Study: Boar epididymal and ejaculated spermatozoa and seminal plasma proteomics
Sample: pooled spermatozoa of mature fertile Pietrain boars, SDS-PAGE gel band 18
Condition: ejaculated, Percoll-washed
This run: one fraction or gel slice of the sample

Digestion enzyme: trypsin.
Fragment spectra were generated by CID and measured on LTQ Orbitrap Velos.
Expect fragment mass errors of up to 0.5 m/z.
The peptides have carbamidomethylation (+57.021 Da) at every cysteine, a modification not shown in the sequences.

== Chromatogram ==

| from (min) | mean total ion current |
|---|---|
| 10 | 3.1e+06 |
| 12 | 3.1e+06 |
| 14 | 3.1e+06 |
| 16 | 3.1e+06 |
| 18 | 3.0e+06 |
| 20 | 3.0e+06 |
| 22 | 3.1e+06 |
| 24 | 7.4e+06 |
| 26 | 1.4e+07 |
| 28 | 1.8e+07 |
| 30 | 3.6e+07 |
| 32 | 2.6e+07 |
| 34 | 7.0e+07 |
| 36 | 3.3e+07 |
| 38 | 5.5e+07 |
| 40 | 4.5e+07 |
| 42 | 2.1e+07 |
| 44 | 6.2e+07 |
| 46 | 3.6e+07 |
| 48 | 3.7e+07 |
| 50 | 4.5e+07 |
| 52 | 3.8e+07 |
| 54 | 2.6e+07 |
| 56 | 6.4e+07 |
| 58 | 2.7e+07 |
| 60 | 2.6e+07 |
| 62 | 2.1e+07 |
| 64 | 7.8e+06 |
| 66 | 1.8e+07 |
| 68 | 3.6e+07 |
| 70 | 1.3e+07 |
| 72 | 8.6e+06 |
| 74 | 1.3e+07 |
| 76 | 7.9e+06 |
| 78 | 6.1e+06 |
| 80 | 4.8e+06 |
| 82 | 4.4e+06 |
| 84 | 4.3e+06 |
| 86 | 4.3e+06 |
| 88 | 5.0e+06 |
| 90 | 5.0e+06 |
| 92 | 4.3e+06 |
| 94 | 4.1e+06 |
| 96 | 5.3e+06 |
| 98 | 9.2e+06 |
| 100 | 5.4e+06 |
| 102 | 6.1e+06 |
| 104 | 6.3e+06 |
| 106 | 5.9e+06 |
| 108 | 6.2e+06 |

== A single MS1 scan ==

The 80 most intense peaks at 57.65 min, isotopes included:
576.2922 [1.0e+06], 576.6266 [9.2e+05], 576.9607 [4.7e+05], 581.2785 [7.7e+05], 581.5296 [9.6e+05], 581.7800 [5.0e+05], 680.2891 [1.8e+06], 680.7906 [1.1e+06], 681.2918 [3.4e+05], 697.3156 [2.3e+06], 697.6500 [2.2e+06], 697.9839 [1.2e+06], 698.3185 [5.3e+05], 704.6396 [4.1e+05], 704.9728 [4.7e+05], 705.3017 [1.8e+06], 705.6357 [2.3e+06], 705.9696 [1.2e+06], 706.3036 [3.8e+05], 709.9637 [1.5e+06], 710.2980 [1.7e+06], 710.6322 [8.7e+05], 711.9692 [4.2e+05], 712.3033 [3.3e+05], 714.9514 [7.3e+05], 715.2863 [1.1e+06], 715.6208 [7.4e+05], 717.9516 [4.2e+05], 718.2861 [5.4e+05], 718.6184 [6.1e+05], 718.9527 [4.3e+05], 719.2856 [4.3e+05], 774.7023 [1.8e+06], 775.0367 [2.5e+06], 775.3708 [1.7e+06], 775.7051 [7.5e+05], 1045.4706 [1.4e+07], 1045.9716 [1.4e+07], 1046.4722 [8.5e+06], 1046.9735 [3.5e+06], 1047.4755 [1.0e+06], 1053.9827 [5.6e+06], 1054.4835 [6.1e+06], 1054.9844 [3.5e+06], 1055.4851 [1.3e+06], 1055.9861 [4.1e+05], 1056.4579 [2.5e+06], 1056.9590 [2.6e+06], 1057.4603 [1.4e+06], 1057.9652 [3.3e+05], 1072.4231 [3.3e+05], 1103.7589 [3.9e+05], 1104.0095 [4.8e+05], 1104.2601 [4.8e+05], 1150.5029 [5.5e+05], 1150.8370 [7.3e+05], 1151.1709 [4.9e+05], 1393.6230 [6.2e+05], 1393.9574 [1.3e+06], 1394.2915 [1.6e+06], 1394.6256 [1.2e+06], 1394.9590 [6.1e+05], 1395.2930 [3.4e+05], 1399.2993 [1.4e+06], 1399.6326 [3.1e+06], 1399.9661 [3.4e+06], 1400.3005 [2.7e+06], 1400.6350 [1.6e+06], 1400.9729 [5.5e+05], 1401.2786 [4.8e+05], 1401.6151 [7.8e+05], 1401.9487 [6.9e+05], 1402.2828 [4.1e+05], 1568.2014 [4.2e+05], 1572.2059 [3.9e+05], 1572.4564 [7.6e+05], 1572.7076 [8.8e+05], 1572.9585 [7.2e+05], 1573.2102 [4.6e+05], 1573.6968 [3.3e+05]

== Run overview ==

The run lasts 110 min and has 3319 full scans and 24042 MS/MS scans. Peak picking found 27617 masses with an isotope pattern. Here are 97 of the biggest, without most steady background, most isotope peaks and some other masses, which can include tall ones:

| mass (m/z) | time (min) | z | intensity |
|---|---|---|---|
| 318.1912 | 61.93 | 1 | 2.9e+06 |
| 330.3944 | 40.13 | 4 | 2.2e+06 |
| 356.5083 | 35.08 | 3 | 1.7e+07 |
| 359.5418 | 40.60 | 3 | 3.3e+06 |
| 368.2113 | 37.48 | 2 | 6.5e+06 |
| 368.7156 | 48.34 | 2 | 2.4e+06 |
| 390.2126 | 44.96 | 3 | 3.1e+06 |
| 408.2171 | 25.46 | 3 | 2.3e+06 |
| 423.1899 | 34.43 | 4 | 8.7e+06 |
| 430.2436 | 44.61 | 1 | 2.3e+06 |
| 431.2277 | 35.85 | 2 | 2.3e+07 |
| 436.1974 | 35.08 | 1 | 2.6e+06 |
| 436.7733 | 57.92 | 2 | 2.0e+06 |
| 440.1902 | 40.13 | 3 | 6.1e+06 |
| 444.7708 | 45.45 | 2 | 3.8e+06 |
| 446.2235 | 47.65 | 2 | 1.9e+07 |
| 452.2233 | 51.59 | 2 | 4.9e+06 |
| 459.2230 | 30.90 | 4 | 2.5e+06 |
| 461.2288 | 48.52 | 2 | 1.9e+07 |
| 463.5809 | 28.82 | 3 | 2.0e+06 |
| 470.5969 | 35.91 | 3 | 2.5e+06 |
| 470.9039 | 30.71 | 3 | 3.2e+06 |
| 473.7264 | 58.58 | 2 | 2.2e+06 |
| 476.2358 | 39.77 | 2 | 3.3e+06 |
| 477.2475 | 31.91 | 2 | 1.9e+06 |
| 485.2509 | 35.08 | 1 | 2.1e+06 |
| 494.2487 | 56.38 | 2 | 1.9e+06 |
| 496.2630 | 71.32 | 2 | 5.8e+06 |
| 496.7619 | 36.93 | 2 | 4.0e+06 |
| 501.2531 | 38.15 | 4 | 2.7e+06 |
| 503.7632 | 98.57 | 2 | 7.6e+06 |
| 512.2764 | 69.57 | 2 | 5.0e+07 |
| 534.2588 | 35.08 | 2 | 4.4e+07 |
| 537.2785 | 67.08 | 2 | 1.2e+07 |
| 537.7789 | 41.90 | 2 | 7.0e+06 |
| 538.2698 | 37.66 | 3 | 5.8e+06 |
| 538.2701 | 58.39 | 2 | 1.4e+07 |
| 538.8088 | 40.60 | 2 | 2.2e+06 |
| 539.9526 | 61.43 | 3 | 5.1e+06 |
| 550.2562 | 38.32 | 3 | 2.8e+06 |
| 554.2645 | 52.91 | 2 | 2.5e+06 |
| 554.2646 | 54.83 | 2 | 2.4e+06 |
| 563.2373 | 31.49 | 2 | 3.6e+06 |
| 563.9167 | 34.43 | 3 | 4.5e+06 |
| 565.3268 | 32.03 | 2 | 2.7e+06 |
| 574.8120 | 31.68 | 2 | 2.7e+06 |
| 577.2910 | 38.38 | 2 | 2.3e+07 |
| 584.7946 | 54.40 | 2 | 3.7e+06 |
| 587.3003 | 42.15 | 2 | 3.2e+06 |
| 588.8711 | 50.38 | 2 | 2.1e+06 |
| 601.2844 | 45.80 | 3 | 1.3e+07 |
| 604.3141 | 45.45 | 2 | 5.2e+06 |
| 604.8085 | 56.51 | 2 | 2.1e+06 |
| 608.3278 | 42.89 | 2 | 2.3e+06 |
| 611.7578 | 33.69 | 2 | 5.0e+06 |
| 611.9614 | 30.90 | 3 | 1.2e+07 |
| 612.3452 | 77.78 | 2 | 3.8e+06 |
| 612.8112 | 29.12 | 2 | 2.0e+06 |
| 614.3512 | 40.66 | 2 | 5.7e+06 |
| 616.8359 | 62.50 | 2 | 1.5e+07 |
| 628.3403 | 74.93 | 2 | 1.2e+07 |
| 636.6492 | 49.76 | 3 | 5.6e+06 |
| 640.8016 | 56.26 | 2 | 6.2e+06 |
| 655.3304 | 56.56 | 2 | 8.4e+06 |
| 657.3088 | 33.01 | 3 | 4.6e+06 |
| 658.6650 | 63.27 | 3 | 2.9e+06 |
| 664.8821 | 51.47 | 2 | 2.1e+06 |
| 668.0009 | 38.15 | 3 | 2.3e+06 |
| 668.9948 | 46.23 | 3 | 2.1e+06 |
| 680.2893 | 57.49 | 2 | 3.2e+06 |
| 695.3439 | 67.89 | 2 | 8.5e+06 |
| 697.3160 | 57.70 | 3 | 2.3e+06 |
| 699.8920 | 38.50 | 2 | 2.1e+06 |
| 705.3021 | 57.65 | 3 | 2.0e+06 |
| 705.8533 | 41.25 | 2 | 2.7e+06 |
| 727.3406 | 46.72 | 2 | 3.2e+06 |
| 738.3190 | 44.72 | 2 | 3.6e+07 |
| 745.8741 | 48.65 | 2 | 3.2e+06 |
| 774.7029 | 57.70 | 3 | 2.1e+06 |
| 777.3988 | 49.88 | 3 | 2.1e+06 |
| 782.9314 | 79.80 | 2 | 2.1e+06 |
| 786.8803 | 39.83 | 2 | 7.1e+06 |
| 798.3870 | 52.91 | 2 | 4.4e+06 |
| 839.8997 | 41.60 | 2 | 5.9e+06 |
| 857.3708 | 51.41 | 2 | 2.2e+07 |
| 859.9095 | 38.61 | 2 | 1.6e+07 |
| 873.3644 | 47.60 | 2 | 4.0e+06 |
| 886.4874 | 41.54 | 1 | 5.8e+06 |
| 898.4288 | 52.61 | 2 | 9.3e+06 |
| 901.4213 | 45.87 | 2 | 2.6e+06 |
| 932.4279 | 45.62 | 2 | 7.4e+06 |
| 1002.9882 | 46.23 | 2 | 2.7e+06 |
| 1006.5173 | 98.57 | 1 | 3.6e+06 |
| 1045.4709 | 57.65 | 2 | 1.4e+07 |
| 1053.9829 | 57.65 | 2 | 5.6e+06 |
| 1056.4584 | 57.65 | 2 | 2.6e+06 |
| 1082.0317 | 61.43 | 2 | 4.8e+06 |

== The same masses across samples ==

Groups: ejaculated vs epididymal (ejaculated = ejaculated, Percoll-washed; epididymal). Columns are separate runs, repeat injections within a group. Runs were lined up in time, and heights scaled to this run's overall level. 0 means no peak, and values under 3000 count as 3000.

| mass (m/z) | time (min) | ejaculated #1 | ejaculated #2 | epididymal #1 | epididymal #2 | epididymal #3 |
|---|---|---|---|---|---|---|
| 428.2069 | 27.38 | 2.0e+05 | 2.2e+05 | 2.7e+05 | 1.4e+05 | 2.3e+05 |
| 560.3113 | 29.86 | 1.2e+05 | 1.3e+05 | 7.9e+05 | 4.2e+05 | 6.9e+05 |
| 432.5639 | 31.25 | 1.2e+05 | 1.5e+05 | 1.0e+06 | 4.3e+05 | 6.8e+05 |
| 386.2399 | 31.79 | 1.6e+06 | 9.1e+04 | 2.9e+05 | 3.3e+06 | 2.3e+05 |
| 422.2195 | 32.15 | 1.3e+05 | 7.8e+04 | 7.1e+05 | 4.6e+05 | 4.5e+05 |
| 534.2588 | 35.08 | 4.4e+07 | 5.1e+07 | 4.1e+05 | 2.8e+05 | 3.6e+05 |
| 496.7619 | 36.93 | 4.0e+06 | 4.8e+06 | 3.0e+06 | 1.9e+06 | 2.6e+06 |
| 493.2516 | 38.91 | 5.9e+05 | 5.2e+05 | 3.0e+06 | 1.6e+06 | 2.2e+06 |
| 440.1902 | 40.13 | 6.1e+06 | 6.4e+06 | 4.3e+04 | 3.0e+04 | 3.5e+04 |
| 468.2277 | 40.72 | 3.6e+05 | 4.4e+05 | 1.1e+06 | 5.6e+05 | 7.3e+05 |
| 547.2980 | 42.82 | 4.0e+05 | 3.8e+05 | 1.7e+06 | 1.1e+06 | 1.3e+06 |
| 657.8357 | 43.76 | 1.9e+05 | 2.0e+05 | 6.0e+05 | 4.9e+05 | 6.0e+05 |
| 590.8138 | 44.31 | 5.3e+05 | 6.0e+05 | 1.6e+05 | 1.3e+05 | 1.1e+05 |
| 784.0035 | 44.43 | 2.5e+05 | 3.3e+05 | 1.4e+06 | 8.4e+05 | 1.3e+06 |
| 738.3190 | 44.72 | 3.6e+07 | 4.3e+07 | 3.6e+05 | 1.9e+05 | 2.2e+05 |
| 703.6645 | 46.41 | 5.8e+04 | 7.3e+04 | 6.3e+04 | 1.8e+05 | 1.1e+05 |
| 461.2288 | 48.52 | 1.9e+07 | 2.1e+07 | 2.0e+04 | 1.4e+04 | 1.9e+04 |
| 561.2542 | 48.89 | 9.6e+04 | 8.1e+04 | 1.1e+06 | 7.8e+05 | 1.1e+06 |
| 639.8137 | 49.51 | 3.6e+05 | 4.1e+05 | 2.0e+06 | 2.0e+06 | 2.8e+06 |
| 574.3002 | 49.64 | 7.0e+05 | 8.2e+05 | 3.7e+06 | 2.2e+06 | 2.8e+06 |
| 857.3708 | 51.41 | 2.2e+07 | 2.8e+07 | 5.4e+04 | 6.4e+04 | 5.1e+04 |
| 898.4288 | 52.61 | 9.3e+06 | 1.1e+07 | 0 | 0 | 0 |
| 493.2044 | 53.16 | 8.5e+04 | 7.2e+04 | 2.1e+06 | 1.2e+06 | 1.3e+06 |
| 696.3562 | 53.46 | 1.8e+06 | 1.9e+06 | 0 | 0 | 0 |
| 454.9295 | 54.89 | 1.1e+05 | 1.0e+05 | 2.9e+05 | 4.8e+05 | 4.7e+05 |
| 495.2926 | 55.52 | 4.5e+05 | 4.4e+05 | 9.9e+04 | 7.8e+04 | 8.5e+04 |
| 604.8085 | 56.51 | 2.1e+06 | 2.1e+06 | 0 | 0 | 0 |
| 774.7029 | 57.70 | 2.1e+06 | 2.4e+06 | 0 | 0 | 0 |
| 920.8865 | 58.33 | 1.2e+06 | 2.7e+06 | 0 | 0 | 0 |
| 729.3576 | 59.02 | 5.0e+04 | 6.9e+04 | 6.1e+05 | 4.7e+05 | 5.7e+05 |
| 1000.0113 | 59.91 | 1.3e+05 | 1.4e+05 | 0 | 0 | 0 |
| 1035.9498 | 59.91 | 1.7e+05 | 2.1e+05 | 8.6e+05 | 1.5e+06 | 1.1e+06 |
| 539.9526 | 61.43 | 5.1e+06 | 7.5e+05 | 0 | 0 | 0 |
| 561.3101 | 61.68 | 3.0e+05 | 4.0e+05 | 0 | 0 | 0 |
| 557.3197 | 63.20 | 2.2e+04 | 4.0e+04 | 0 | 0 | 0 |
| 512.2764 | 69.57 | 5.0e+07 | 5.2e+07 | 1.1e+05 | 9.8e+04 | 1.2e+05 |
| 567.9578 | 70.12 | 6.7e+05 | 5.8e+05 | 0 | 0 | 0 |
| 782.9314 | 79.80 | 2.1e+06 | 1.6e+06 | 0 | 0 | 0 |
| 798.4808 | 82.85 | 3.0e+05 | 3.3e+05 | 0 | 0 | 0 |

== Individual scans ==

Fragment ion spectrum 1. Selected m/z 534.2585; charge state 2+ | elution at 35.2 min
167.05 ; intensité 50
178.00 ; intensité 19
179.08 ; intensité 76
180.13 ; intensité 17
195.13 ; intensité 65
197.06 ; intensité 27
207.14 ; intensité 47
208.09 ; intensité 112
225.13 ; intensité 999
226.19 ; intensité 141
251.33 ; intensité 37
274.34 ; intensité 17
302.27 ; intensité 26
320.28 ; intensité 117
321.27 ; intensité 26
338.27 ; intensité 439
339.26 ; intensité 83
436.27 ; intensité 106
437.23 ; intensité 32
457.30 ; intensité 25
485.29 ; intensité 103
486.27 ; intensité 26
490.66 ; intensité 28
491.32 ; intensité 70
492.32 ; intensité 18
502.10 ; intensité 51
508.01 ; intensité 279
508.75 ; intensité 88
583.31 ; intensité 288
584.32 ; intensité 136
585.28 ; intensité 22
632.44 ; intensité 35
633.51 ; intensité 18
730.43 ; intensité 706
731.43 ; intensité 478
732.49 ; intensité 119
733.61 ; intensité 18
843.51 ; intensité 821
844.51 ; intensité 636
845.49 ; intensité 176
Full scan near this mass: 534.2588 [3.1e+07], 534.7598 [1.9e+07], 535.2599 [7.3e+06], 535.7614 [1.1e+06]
What each peak is:
| m/z | ion |
|---|---|
| 436.27 | y_3 |
| 583.31 | y_4 |
| 730.43 | y_5 |
| 843.51 | y_6 |
| 225.13 | b_2 |
| 338.27 | b_3 |
| 485.29 | b_4 |
| 632.44 | b_5 |
| 207.14 | b_2-H2O |
| 208.09 | b_2-NH3 |
| 320.28 | b_3-H2O |
| 197.06 | a_2 |
| 457.30 | a_4 |
| 437.23 | y_3 M+1 |
| 486.27 | b_4 M+1 |
| 584.32 | y_4 M+1 |
| 633.51 | b_5 M+1 |
Candidates:
* SHLFFCTR (confidence 99%)

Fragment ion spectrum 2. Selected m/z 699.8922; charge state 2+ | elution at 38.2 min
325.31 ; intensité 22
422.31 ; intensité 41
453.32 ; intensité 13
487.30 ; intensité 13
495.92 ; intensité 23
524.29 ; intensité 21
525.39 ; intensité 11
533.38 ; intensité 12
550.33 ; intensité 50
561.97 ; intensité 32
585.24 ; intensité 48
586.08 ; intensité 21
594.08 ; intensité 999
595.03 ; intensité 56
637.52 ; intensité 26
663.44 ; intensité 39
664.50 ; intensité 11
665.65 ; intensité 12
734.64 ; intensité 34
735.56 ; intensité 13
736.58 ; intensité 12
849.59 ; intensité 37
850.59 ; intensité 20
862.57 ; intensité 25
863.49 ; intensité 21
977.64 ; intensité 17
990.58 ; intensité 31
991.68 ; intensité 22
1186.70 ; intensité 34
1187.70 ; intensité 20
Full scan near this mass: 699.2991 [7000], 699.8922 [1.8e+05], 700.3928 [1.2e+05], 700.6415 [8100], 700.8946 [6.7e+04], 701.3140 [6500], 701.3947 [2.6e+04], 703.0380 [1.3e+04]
What each peak is:
| m/z | ion |
|---|---|
| 422.31 | y_3 |
| 550.33 | y_4 |
| 663.44 | y_5 |
| 862.57 | y_7 |
| 990.58 | y_8 |
| 495.92 | y_8^2+ |
| 1186.70 | y_10 |
| 594.08 | y_10^2+ |
| 849.59 | b_8 |
| 977.64 | b_9 |
| 637.52 | a_6 |
| 664.50 | y_5 M+1 |
| 850.59 | b_8 M+1 |
| 991.68 | y_8 M+1 |
| 1187.70 | y_10 M+1 |
Candidates:
* VIPVQQAIQM[+15.9949]QK (confidence 99%)

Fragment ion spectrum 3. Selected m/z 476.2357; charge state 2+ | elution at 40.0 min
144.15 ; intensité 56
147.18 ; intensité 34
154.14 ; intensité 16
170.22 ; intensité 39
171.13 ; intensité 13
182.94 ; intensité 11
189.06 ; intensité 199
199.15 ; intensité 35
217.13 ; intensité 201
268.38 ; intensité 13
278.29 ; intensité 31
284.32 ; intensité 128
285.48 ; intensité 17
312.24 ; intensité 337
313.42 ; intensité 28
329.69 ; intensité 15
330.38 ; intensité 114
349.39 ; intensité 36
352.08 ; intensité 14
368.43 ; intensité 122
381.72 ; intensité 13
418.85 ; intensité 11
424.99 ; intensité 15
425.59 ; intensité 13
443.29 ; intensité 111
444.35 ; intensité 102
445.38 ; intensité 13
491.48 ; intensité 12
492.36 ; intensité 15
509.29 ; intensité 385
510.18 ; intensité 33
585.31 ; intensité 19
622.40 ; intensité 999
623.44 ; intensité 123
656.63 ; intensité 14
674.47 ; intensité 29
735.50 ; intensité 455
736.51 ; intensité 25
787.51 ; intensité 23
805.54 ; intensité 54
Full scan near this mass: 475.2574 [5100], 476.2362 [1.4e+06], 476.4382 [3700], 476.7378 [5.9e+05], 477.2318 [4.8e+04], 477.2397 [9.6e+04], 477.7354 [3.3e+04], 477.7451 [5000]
What each peak is:
| m/z | ion |
|---|---|
| 147.18 | y_1 |
| 278.29 | y_2 |
| 349.39 | y_3 |
| 509.29 | y_4 |
| 622.40 | y_5 |
| 735.50 | y_6 |
| 368.43 | y_6^2+ |
| 217.13 | b_2 |
| 330.38 | b_3 |
| 443.29 | b_4 |
| 674.47 | b_6 |
| 805.54 | b_7 |
| 199.15 | b_2-H2O |
| 787.51 | b_7-H2O |
| 189.06 | a_2 |
| 510.18 | y_4 M+1 |
| 623.44 | y_5 M+1 |
| 736.51 | y_6 M+1 |
Candidates:
* DTIICAMK (confidence 99%)

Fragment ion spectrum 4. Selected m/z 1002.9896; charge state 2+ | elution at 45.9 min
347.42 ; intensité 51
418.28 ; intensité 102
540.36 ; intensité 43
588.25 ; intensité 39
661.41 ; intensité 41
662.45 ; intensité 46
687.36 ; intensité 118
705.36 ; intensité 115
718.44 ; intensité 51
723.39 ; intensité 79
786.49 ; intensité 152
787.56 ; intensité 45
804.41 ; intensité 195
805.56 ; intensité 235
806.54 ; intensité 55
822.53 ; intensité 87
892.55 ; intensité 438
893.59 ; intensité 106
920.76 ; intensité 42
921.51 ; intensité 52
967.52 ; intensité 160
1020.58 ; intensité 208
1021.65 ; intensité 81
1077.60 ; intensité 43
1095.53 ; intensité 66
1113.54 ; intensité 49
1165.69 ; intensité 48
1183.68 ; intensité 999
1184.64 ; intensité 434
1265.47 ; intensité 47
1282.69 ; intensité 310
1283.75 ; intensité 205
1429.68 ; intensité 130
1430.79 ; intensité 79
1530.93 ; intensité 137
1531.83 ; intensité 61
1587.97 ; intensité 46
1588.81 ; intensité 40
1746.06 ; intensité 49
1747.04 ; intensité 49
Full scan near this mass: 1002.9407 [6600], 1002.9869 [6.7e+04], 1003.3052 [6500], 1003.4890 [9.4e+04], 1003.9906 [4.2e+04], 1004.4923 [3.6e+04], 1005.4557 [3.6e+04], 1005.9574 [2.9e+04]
What each peak is:
| m/z | ion |
|---|---|
| 347.42 | y_3 |
| 418.28 | y_4 |
| 718.44 | y_7 |
| 805.56 | y_8 |
| 892.55 | y_9 |
| 1020.58 | y_10 |
| 1183.68 | y_11 |
| 1282.69 | y_12 |
| 1429.68 | y_13 |
| 1530.93 | y_14 |
| 1746.06 | y_17 |
| 723.39 | b_7 |
| 822.53 | b_8 |
| 1113.54 | b_10 |
| 1587.97 | b_15 |
| 1165.69 | y_11-H2O |
| 705.36 | b_7-H2O |
| 804.41 | b_8-H2O |
| 967.52 | b_9-H2O |
| 1095.53 | b_10-H2O |
| 806.54 | y_8 M+1 |
| 893.59 | y_9 M+1 |
| 1021.65 | y_10 M+1 |
| 1184.64 | y_11 M+1 |
| 1283.75 | y_12 M+1 |
| 1430.79 | y_13 M+1 |
| 1531.83 | y_14 M+1 |
| 1588.81 | b_15 M+1 |
| 1747.04 | y_17 M+1 |
Candidates:
* VCGGTTFVYQSSSNVATVK (confidence 99%)

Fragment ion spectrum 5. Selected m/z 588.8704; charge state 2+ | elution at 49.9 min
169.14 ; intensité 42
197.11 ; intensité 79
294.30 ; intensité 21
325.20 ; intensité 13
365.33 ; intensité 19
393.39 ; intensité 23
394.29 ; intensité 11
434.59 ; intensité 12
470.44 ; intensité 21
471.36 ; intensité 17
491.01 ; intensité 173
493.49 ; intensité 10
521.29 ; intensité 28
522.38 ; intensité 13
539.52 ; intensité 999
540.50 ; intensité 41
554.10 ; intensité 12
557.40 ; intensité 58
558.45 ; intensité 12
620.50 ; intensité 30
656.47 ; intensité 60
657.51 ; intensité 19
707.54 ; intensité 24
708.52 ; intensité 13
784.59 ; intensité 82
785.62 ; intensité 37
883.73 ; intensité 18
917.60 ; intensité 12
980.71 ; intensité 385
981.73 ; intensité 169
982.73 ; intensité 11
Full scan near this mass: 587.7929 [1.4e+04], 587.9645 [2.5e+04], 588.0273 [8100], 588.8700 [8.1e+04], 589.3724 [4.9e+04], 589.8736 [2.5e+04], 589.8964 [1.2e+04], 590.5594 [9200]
What each peak is:
| m/z | ion |
|---|---|
| 470.44 | y_4 |
| 557.40 | y_5 |
| 656.47 | y_6 |
| 784.59 | y_7 |
| 980.71 | y_9 |
| 491.01 | y_9^2+ |
| 539.52 | y_10^2+ |
| 197.11 | b_2 |
| 294.30 | b_3 |
| 393.39 | b_4 |
| 521.29 | b_5 |
| 620.50 | b_6 |
| 707.54 | b_7 |
| 917.60 | b_9 |
| 169.14 | a_2 |
| 522.38 | b_5 M+1 |
| 558.45 | y_5 M+1 |
| 657.51 | y_6 M+1 |
| 708.52 | b_7 M+1 |
| 785.62 | y_7 M+1 |
| 981.73 | y_9 M+1 |
Candidates:
* VPPVQVSPLIK (confidence 99%)

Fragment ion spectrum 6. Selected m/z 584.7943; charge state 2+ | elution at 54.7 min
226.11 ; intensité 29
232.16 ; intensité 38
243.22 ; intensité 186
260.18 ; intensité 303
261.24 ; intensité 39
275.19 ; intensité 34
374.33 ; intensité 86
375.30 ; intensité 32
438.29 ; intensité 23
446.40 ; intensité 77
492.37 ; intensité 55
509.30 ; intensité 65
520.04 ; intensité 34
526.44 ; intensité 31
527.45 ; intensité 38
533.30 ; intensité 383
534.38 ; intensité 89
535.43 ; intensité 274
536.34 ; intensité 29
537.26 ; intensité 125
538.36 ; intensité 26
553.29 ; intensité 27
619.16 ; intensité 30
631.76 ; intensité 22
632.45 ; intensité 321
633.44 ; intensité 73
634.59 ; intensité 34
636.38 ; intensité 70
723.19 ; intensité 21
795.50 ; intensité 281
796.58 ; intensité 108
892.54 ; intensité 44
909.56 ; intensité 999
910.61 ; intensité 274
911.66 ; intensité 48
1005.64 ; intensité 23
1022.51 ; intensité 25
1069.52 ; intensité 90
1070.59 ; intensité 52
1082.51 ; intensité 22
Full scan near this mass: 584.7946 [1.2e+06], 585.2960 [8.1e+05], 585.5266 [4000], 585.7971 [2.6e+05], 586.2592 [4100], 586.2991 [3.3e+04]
What each peak is:
| m/z | ion |
|---|---|
| 446.40 | y_3 |
| 533.30 | y_4 |
| 632.45 | y_5 |
| 795.50 | y_6 |
| 909.56 | y_7 |
| 1069.52 | y_8 |
| 535.43 | y_8^2+ |
| 374.33 | b_3 |
| 537.26 | b_4 |
| 636.38 | b_5 |
| 1022.51 | b_8 |
| 243.22 | y_2-NH3 |
| 1005.64 | b_8-NH3 |
| 232.16 | a_2 |
| 509.30 | a_4 |
| 260.18 | b_2 or y_2 |
| 534.38 | y_4 M+1 |
| 538.36 | b_4 M+1 |
| 633.44 | y_5 M+1 |
| 796.58 | y_6 M+1 |
| 910.61 | y_7 M+1 |
| 1070.59 | y_8 M+1 |
Candidates:
* VCNYVSWIK (confidence 99%)

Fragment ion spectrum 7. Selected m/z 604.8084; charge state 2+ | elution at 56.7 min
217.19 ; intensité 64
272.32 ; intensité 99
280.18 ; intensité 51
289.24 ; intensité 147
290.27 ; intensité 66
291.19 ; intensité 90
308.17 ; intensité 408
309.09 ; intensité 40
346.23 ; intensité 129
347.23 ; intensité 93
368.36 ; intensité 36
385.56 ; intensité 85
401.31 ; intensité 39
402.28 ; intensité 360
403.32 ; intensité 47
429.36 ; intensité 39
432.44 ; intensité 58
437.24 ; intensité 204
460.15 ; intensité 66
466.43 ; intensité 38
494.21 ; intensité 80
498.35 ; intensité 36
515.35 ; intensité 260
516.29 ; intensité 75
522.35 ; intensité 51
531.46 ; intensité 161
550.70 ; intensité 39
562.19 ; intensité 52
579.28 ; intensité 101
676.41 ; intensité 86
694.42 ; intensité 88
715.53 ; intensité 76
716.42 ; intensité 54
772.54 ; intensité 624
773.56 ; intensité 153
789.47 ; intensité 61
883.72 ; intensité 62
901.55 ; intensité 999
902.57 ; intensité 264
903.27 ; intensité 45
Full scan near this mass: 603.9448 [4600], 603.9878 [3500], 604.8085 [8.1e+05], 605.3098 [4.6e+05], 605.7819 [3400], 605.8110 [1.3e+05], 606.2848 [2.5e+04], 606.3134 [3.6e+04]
What each peak is:
| m/z | ion |
|---|---|
| 289.24 | y_2 |
| 402.28 | y_3 |
| 515.35 | y_4 |
| 715.53 | y_6 |
| 772.54 | y_7 |
| 901.55 | y_8 |
| 531.46 | y_9^2+ |
| 308.17 | b_2 |
| 437.24 | b_3 |
| 494.21 | b_4 |
| 694.42 | b_6 |
| 498.35 | y_4-NH3 |
| 522.35 | y_9-H2O^2+ |
| 291.19 | b_2-NH3 |
| 676.41 | b_6-H2O |
| 789.47 | b_7-H2O |
| 280.18 | a_2 |
| 579.28 | a_5 |
| 403.32 | y_3 M+1 |
| 516.29 | y_4 M+1 |
| 773.56 | y_7 M+1 |
| 902.57 | y_8 M+1 |
Candidates:
* FCEGLSILNR (confidence 99%)

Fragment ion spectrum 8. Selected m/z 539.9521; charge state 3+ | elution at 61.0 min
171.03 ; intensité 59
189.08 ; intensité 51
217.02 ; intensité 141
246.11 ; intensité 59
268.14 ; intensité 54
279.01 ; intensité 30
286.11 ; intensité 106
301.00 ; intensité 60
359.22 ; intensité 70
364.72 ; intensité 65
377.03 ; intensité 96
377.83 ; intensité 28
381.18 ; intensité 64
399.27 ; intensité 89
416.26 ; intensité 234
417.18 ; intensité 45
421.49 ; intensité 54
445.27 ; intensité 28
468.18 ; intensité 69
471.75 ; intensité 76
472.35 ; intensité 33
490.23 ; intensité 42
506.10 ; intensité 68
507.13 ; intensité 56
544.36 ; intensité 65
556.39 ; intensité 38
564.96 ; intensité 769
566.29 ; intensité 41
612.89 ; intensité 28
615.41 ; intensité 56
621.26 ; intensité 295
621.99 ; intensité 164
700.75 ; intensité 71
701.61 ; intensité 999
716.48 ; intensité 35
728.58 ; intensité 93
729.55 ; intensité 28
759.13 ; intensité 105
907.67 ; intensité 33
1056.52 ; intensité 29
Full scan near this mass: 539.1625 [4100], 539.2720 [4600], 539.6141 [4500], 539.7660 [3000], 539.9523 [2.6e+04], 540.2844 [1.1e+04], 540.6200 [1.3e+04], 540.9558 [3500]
What each peak is:
| m/z | ion |
|---|---|
| 416.26 | y_4 |
| 544.36 | y_5 |
| 615.41 | y_6 |
| 728.58 | y_7 |
| 364.72 | y_7^2+ |
| 421.49 | y_8^2+ |
| 471.75 | y_9^2+ |
| 564.96 | y_10^2+ |
| 621.26 | y_11^2+ |
| 701.61 | y_12^2+ |
| 759.13 | y_13^2+ |
| 217.02 | b_2 |
| 490.23 | b_4 |
| 399.27 | y_4-NH3 |
| 359.22 | b_3-H2O |
| 1056.52 | b_9-H2O |
| 377.03 | b_3 or y_10^3+ |
| 417.18 | y_4 M+1 |
| 729.55 | y_7 M+1 |
Candidates:
* TDCIWTILAKPGSR (confidence 99%)

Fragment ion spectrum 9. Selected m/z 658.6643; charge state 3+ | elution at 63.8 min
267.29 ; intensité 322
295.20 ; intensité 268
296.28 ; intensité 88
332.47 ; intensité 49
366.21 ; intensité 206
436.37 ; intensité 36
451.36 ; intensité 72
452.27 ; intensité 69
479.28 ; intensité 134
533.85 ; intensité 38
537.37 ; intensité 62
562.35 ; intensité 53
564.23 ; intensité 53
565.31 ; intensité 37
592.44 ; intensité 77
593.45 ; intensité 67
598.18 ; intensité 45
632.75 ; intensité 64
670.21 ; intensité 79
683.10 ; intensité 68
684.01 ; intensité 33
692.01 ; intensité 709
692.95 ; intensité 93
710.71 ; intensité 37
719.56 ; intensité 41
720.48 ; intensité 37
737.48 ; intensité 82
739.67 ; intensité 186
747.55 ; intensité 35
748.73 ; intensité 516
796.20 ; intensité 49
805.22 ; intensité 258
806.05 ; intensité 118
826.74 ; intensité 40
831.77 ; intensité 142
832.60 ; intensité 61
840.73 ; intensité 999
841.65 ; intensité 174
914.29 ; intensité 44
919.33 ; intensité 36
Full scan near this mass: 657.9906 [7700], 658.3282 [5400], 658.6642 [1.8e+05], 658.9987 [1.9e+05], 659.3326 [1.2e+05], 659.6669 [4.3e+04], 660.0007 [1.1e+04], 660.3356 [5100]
What each peak is:
| m/z | ion |
|---|---|
| 436.37 | y_3 |
| 537.37 | y_4 |
| 737.48 | y_6 |
| 692.01 | y_11^2+ |
| 748.73 | y_12^2+ |
| 805.22 | y_13^2+ |
| 840.73 | y_14^2+ |
| 295.20 | b_2 |
| 366.21 | b_3 |
| 479.28 | b_4 |
| 592.44 | b_5 |
| 719.56 | b_12^2+ |
| 267.29 | a_2 |
| 451.36 | a_4 |
Candidates:
* FFALLTPTW[+31.9898]KAETTCR (confidence 85%)

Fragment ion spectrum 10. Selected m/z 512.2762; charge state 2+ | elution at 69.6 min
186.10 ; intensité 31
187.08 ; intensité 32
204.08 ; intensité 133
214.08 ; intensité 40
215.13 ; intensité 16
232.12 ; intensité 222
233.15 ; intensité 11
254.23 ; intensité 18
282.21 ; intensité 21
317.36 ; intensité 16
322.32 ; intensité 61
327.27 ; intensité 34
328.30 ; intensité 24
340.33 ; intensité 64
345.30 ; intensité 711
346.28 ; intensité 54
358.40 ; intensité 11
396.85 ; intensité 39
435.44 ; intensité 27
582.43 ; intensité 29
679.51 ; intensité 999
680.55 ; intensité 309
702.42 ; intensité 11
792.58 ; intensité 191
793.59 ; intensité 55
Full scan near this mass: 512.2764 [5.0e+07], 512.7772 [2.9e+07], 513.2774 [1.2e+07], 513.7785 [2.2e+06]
What each peak is:
| m/z | ion |
|---|---|
| 322.32 | y_2 |
| 435.44 | y_3 |
| 582.43 | y_4 |
| 679.51 | y_5 |
| 340.33 | y_5^2+ |
| 792.58 | y_6 |
| 396.85 | y_6^2+ |
| 232.12 | b_2 |
| 345.30 | b_3 |
| 702.42 | b_6 |
| 214.08 | b_2-H2O |
| 327.27 | b_3-H2O |
| 204.08 | a_2 |
| 680.55 | y_5 M+1 |
| 793.59 | y_6 M+1 |
Candidates:
* CALPFIFR (confidence 99%)

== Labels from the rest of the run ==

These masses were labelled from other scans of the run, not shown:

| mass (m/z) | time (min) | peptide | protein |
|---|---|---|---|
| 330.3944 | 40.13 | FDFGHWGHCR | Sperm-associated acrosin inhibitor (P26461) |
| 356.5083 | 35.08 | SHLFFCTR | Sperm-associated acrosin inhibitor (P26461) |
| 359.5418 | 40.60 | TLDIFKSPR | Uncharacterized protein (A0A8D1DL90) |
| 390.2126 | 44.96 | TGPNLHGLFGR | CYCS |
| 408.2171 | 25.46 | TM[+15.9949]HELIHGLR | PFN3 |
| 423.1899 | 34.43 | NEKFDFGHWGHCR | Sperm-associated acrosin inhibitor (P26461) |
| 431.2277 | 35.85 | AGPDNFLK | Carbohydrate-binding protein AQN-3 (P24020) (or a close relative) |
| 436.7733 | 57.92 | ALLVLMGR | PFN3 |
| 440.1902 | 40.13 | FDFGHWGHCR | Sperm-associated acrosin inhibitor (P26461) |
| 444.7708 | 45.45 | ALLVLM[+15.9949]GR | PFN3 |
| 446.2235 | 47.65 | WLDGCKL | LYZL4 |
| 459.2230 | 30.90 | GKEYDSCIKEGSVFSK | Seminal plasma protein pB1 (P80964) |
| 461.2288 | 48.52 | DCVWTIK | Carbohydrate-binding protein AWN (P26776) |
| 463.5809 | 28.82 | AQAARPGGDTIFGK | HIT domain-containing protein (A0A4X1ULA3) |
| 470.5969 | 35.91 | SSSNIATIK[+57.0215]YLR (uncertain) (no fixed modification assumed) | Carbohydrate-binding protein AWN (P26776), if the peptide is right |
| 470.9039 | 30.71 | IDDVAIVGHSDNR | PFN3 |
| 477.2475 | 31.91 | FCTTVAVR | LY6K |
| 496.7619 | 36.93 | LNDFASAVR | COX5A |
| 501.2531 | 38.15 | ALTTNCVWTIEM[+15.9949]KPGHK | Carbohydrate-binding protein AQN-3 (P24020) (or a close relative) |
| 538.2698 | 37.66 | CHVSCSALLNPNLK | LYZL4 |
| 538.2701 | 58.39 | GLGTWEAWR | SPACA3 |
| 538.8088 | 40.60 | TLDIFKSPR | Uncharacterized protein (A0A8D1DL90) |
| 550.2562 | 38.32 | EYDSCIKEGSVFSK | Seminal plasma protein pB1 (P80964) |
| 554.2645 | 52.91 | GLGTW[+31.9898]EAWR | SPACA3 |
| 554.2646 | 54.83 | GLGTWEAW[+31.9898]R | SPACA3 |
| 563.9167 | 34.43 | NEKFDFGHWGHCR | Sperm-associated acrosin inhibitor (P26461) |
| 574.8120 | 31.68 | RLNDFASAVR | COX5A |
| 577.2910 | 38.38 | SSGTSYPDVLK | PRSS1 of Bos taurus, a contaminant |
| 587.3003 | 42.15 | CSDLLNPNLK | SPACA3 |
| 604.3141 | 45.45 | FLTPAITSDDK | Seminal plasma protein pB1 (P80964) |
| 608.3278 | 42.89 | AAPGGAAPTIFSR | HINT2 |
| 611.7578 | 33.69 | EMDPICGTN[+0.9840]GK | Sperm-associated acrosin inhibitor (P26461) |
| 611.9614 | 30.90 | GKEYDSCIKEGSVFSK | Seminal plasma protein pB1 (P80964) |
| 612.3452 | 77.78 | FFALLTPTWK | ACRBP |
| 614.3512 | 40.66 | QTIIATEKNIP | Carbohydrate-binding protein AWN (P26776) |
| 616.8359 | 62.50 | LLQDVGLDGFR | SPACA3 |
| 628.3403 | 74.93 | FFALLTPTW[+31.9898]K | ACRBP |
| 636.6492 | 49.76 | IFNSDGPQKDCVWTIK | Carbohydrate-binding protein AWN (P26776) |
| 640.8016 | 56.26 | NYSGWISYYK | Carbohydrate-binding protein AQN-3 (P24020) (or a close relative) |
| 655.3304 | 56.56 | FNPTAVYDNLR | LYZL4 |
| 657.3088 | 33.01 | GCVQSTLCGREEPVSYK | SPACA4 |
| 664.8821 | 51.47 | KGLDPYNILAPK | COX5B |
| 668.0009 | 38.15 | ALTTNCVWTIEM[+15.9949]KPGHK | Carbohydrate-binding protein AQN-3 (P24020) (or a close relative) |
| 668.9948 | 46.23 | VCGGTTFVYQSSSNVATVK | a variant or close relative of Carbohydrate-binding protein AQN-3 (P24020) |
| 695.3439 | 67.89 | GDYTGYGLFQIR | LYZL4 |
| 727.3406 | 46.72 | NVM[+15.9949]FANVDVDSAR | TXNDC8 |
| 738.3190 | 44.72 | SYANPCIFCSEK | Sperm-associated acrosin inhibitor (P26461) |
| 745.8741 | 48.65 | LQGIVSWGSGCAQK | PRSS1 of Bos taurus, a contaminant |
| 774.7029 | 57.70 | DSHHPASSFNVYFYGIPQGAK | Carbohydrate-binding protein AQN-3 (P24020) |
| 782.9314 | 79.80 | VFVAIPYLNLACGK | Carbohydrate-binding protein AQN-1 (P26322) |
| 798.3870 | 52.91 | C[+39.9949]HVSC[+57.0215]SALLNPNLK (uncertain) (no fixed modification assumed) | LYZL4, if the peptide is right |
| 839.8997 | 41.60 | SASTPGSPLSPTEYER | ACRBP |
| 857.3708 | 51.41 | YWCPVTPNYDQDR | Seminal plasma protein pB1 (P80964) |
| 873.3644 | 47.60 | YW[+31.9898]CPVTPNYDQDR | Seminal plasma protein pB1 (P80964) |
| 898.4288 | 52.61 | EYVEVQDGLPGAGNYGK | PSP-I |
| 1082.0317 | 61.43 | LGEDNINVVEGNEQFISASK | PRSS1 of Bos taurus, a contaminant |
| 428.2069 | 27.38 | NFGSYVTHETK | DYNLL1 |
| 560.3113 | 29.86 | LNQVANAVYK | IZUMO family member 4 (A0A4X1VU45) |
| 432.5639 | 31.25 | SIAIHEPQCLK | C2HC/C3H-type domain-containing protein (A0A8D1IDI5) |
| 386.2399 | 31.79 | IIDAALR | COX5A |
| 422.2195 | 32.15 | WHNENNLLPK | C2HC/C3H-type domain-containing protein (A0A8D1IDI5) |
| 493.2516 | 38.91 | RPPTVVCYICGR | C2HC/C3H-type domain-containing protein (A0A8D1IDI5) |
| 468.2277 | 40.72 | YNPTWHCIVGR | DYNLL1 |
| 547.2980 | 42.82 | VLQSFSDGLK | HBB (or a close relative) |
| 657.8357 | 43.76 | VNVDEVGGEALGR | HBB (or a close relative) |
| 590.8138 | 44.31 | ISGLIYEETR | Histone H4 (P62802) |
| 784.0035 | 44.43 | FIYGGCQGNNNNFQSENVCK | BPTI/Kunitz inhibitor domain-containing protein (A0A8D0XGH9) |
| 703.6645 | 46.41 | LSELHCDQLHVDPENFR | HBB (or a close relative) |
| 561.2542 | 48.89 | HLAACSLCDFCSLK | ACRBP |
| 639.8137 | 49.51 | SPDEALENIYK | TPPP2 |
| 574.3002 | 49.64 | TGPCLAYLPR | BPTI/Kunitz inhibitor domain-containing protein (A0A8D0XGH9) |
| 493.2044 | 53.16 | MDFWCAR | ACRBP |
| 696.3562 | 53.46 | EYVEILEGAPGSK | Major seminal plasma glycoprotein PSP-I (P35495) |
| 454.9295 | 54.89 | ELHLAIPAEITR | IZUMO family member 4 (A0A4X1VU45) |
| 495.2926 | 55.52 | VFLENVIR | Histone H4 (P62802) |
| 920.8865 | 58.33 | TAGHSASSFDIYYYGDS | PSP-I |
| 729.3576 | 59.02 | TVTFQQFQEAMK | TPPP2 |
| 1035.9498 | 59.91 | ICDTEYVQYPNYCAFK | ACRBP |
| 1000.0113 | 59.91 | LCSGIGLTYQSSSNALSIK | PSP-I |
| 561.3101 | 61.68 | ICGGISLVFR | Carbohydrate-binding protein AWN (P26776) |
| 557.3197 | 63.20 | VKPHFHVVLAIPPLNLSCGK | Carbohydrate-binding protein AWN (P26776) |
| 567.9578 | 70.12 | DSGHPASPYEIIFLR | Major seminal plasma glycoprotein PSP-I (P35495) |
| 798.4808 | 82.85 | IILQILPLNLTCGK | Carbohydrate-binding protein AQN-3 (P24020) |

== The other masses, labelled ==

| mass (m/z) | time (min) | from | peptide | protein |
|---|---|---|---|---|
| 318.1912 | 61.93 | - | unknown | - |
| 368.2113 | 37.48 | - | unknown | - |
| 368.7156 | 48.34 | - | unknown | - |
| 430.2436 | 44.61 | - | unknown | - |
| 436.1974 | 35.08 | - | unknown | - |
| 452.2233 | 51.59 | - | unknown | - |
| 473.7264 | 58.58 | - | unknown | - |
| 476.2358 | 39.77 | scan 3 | DTIICAMK | SPACA3 |
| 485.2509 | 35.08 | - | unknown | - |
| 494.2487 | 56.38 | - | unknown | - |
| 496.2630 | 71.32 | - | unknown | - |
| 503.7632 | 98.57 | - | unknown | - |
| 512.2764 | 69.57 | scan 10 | CALPFIFR | Seminal plasma protein pB1 (P80964) |
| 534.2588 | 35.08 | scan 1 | SHLFFCTR | Sperm-associated acrosin inhibitor (P26461) |
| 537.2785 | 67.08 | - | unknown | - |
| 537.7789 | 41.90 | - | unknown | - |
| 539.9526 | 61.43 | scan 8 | TDCIWTILAKPGSR | Carbohydrate-binding protein AQN-1 (P26322) |
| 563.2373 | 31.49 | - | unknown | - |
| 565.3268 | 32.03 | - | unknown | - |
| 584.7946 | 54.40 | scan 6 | VCNYVSWIK | PRSS1 of Bos taurus, a contaminant |
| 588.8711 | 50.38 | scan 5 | VPPVQVSPLIK | ATP5ME |
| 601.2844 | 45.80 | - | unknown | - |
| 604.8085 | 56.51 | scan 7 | FCEGLSILNR | Major seminal plasma glycoprotein PSP-I (P35495) |
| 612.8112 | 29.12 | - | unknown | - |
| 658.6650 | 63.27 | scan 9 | FFALLTPTW[+31.9898]KAETTCR | ACRBP |
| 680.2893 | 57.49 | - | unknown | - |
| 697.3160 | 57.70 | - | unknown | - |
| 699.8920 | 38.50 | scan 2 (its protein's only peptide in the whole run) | VIPVQQAIQM[+15.9949]QK | Uncharacterized protein (A0A8D0JYD7) (rests on one peptide) |
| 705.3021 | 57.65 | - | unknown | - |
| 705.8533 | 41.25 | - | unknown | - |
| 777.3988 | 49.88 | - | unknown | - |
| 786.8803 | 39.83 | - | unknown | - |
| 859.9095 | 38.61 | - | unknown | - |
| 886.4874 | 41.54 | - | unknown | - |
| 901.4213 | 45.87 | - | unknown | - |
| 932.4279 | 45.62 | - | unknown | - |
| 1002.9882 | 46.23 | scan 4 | VCGGTTFVYQSSSNVATVK | a variant or close relative of Carbohydrate-binding protein AQN-3 (P24020) |
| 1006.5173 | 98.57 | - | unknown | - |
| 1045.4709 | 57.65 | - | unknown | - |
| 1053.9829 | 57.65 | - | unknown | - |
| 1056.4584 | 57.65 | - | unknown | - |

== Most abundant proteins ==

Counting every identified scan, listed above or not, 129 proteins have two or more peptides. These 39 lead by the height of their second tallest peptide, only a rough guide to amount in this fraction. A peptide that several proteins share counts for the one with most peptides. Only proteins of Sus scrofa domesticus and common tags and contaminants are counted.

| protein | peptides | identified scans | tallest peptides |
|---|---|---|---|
| Sperm-associated acrosin inhibitor (P26461) | 15 | 436 | 4.4e+07 3.6e+07 8.7e+06 |
| Seminal plasma protein pB1 (P80964) | 11 | 384 | 5.0e+07 2.2e+07 1.2e+07 |
| Sperm acrosome membrane-associated protein 3 (SPACA3, A0A8D0NQ40) | 17 | 193 | 1.5e+07 1.4e+07 3.3e+06 |
| Lysozyme like 4 (LYZL4, A0A8D1GZ77) | 10 | 209 | 1.9e+07 8.5e+06 8.4e+06 |
| Carbohydrate-binding protein AQN-3 (P24020) | 13 | 136 | 2.3e+07 6.2e+06 2.7e+06 |
| Acrosin-binding protein (ACRBP, Q29016) | 11 | 338 | 1.2e+07 5.9e+06 2.9e+06 |
| Carbohydrate-binding protein AWN (P26776) | 18 | 184 | 1.9e+07 5.7e+06 5.6e+06 |
| Serine protease 1 (PRSS1, P00760, Bos taurus), a common contaminant | 10 | 118 | 2.3e+07 5.3e+06 4.8e+06 |
| Profilin (PFN3, K4IWU4) | 12 | 106 | 3.8e+06 3.2e+06 2.3e+06 |
| Cytochrome c oxidase subunit 5A, mitochondrial (COX5A, A0A4X1TPC0) | 7 | 59 | 4.0e+06 2.7e+06 1.6e+06 |
| Carbohydrate-binding protein AQN-1 (P26322) | 3 | 125 | 5.1e+06 2.1e+06 7.0e+05 |
| ATP synthase F(0) complex subunit e, mitochondrial (ATP5ME, Q9MYT8) | 6 | 53 | 2.1e+06 1.9e+06 1.3e+06 |
| Major seminal plasma glycoprotein PSP-I (P35495) | 15 | 105 | 2.1e+06 1.8e+06 9.6e+05 |
| Cytochrome c (CYCS, P62895) | 14 | 86 | 3.1e+06 1.5e+06 1.4e+06 |
| Thioredoxin domain-containing protein 8 (TXNDC8, A0A8D0J108) | 9 | 74 | 3.2e+06 1.5e+06 6.0e+05 |
| Cytochrome c oxidase subunit 5B, mitochondrial (COX5B, Q5S3G4) | 9 | 52 | 2.1e+06 1.5e+06 9.4e+05 |
| Sperm acrosome associated 4 (SPACA4, D5K890) | 5 | 48 | 4.6e+06 1.4e+06 6.9e+05 |
| Porcine seminal protein I (PSP-I, A0A8D1XVC0) | 4 | 45 | 9.3e+06 1.2e+06 1.3e+05 |
| NADH dehydrogenase [ubiquinone] 1 alpha subcomplex subunit 6 (A0A8D1W6V0) | 9 | 50 | 1.5e+06 1.1e+06 6.9e+05 |
| HIT domain-containing protein (A0A4X1ULA3) | 2 | 27 | 2.0e+06 1.1e+06 |
| Lymphocyte antigen 6 family member K (LY6K, A0A4X1UTL0) | 4 | 49 | 1.9e+06 9.1e+05 2.7e+05 |
| Cytochrome b-c1 complex subunit 7 (UQCRB, A0A4X1U2M7) | 12 | 66 | 8.5e+05 8.2e+05 7.5e+05 |
| Uncharacterized protein (A0A8D1DL90) | 5 | 37 | 3.3e+06 7.5e+05 1.9e+05 |
| Cytochrome b-c1 complex subunit 8 (UQCRQ, A0A8D0SHY6) | 3 | 23 | 1.0e+06 7.4e+05 2.0e+05 |
| Vesicle associated membrane protein 3 (VAMP3, A0A287BEC7) | 6 | 43 | 9.5e+05 7.2e+05 6.1e+05 |
| Mitochondrial pyruvate carrier (MPC2, A0A8D0ING5) | 6 | 34 | 1.3e+06 7.1e+05 6.9e+05 |
| BPTI/Kunitz inhibitor domain-containing protein (A0A8D0XGH9) | 7 | 29 | 8.9e+05 7.0e+05 2.5e+05 |
| Fatty acid-binding protein, heart (FABP3, O02772) | 5 | 12 | 1.4e+06 6.8e+05 5.8e+04 |
| NADH dehydrogenase [ubiquinone] 1 beta subcomplex subunit 4 (NDUFB4, A0A8D1I4J9) | 6 | 26 | 7.0e+05 6.1e+05 4.6e+05 |
| Succinate dehydrogenase cytochrome b560 subunit, mitochondrial (SDHC, D0VWV4) | 4 | 22 | 7.3e+05 5.7e+05 4.0e+05 |
| Cytochrome c oxidase subunit 4 (COX4I1, A0A5G2QPD2) | 6 | 34 | 1.1e+06 5.6e+05 4.5e+05 |
| Histone H4 (P62802) | 5 | 33 | 1.3e+06 5.3e+05 4.5e+05 |
| ATP synthase F(0) complex subunit f, mitochondrial (ATP5MF, Q95339) | 4 | 18 | 8.4e+05 5.1e+05 1.1e+05 |
| NADH dehydrogenase [ubiquinone] 1 alpha subcomplex subunit 7 (NDUFA7, A0A8W4F7N8) | 3 | 19 | 8.7e+05 4.5e+05 2.4e+05 |
| NADH dehydrogenase [ubiquinone] 1 subunit C2 (NDUFC2, A0A4X1UCN9) | 6 | 34 | 1.5e+06 4.4e+05 2.6e+05 |
| Hemoglobin subunit beta (HBB, P02067) | 9 | 41 | 6.2e+05 4.1e+05 4.0e+05 |
| Single-stranded DNA-binding protein, mitochondrial (SSBP1, A0A8D0RKF5) | 6 | 14 | 5.5e+05 4.1e+05 3.9e+05 |
| NADH dehydrogenase [ubiquinone] iron-sulfur protein 5 (NDUFS5, A0A4X1VX77) | 4 | 14 | 1.3e+06 4.1e+05 8.0e+04 |
| NADH dehydrogenase [ubiquinone] 1 alpha subcomplex subunit 13 (A0A4X1U4M8) | 11 | 61 | 6.6e+05 4.0e+05 2.5e+05 |

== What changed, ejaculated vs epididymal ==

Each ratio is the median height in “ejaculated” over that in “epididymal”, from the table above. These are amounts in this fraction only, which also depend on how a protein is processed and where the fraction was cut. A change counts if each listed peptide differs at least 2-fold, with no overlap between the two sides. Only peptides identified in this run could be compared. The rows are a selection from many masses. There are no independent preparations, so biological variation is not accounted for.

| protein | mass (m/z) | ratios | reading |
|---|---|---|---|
| Carbohydrate-binding protein AQN-1 (P26322) | 539.9526, 782.9314 | over 980, over 620 | up in ejaculated, not detected in epididymal |
| Porcine seminal protein I (PSP-I, A0A8D1XVC0) | 898.4288, 920.8865, 1000.0113 | over 3400, over 650, over 45 | up in ejaculated, not detected in epididymal |
| Major seminal plasma glycoprotein PSP-I (P35495) | 604.8085, 696.3562, 567.9578 | over 700, over 620, over 210 | up in ejaculated, not detected in epididymal |
| Seminal plasma protein pB1 (P80964) | 512.2764, 857.3708 | 460, 460 | up in ejaculated |
| Carbohydrate-binding protein AQN-3 (P24020) | 774.7029, 798.4808 | over 750, over 100 | up in ejaculated, not detected in epididymal |
| Sperm-associated acrosin inhibitor (P26461) | 534.2588, 738.3190, 440.1902 | 130, 180, 180 | up in ejaculated |
| Carbohydrate-binding protein AWN (P26776) | 461.2288, 561.3101, 557.3197 | 1100, over 120, over 10 | up in ejaculated |
| Histone H4 (P62802) | 590.8138, 495.2926 | 4.3, 5.2 | up in ejaculated |
| Cytochrome c oxidase subunit 5A, mitochondrial (COX5A, A0A4X1TPC0) | 496.7619, 386.2399 | 1.7, 2.9 | no clear difference |
| Dynein light chain (DYNLL1, A0A8D0VWG4) | 468.2277, 428.2069 | 0.55, 0.91 | no clear difference |
| Hemoglobin subunit beta (HBB, P02067) | 547.2980, 657.8357, 703.6645 | 0.3, 0.33, 0.6 | no clear difference |
| BPTI/Kunitz inhibitor domain-containing protein (A0A8D0XGH9) | 574.3002, 784.0035 | 0.27, 0.22 | down in ejaculated |
| C2HC/C3H-type domain-containing protein (A0A8D1IDI5) | 493.2516, 422.2195, 432.5639 | 0.252, 0.23, 0.2 | down in ejaculated |
| IZUMO family member 4 (A0A4X1VU45) | 560.3113, 454.9295 | 0.18, 0.22 | down in ejaculated |
| Tubulin polymerization promoting protein family member 2 (TPPP2, A0A8D0QLY7) | 639.8137, 729.3576 | 0.19, 0.1 | down in ejaculated |
| Acrosin-binding protein (ACRBP, Q29016) | 1035.9498, 561.2542, 493.2044 | 0.17, 0.08, 0.06 | down in ejaculated |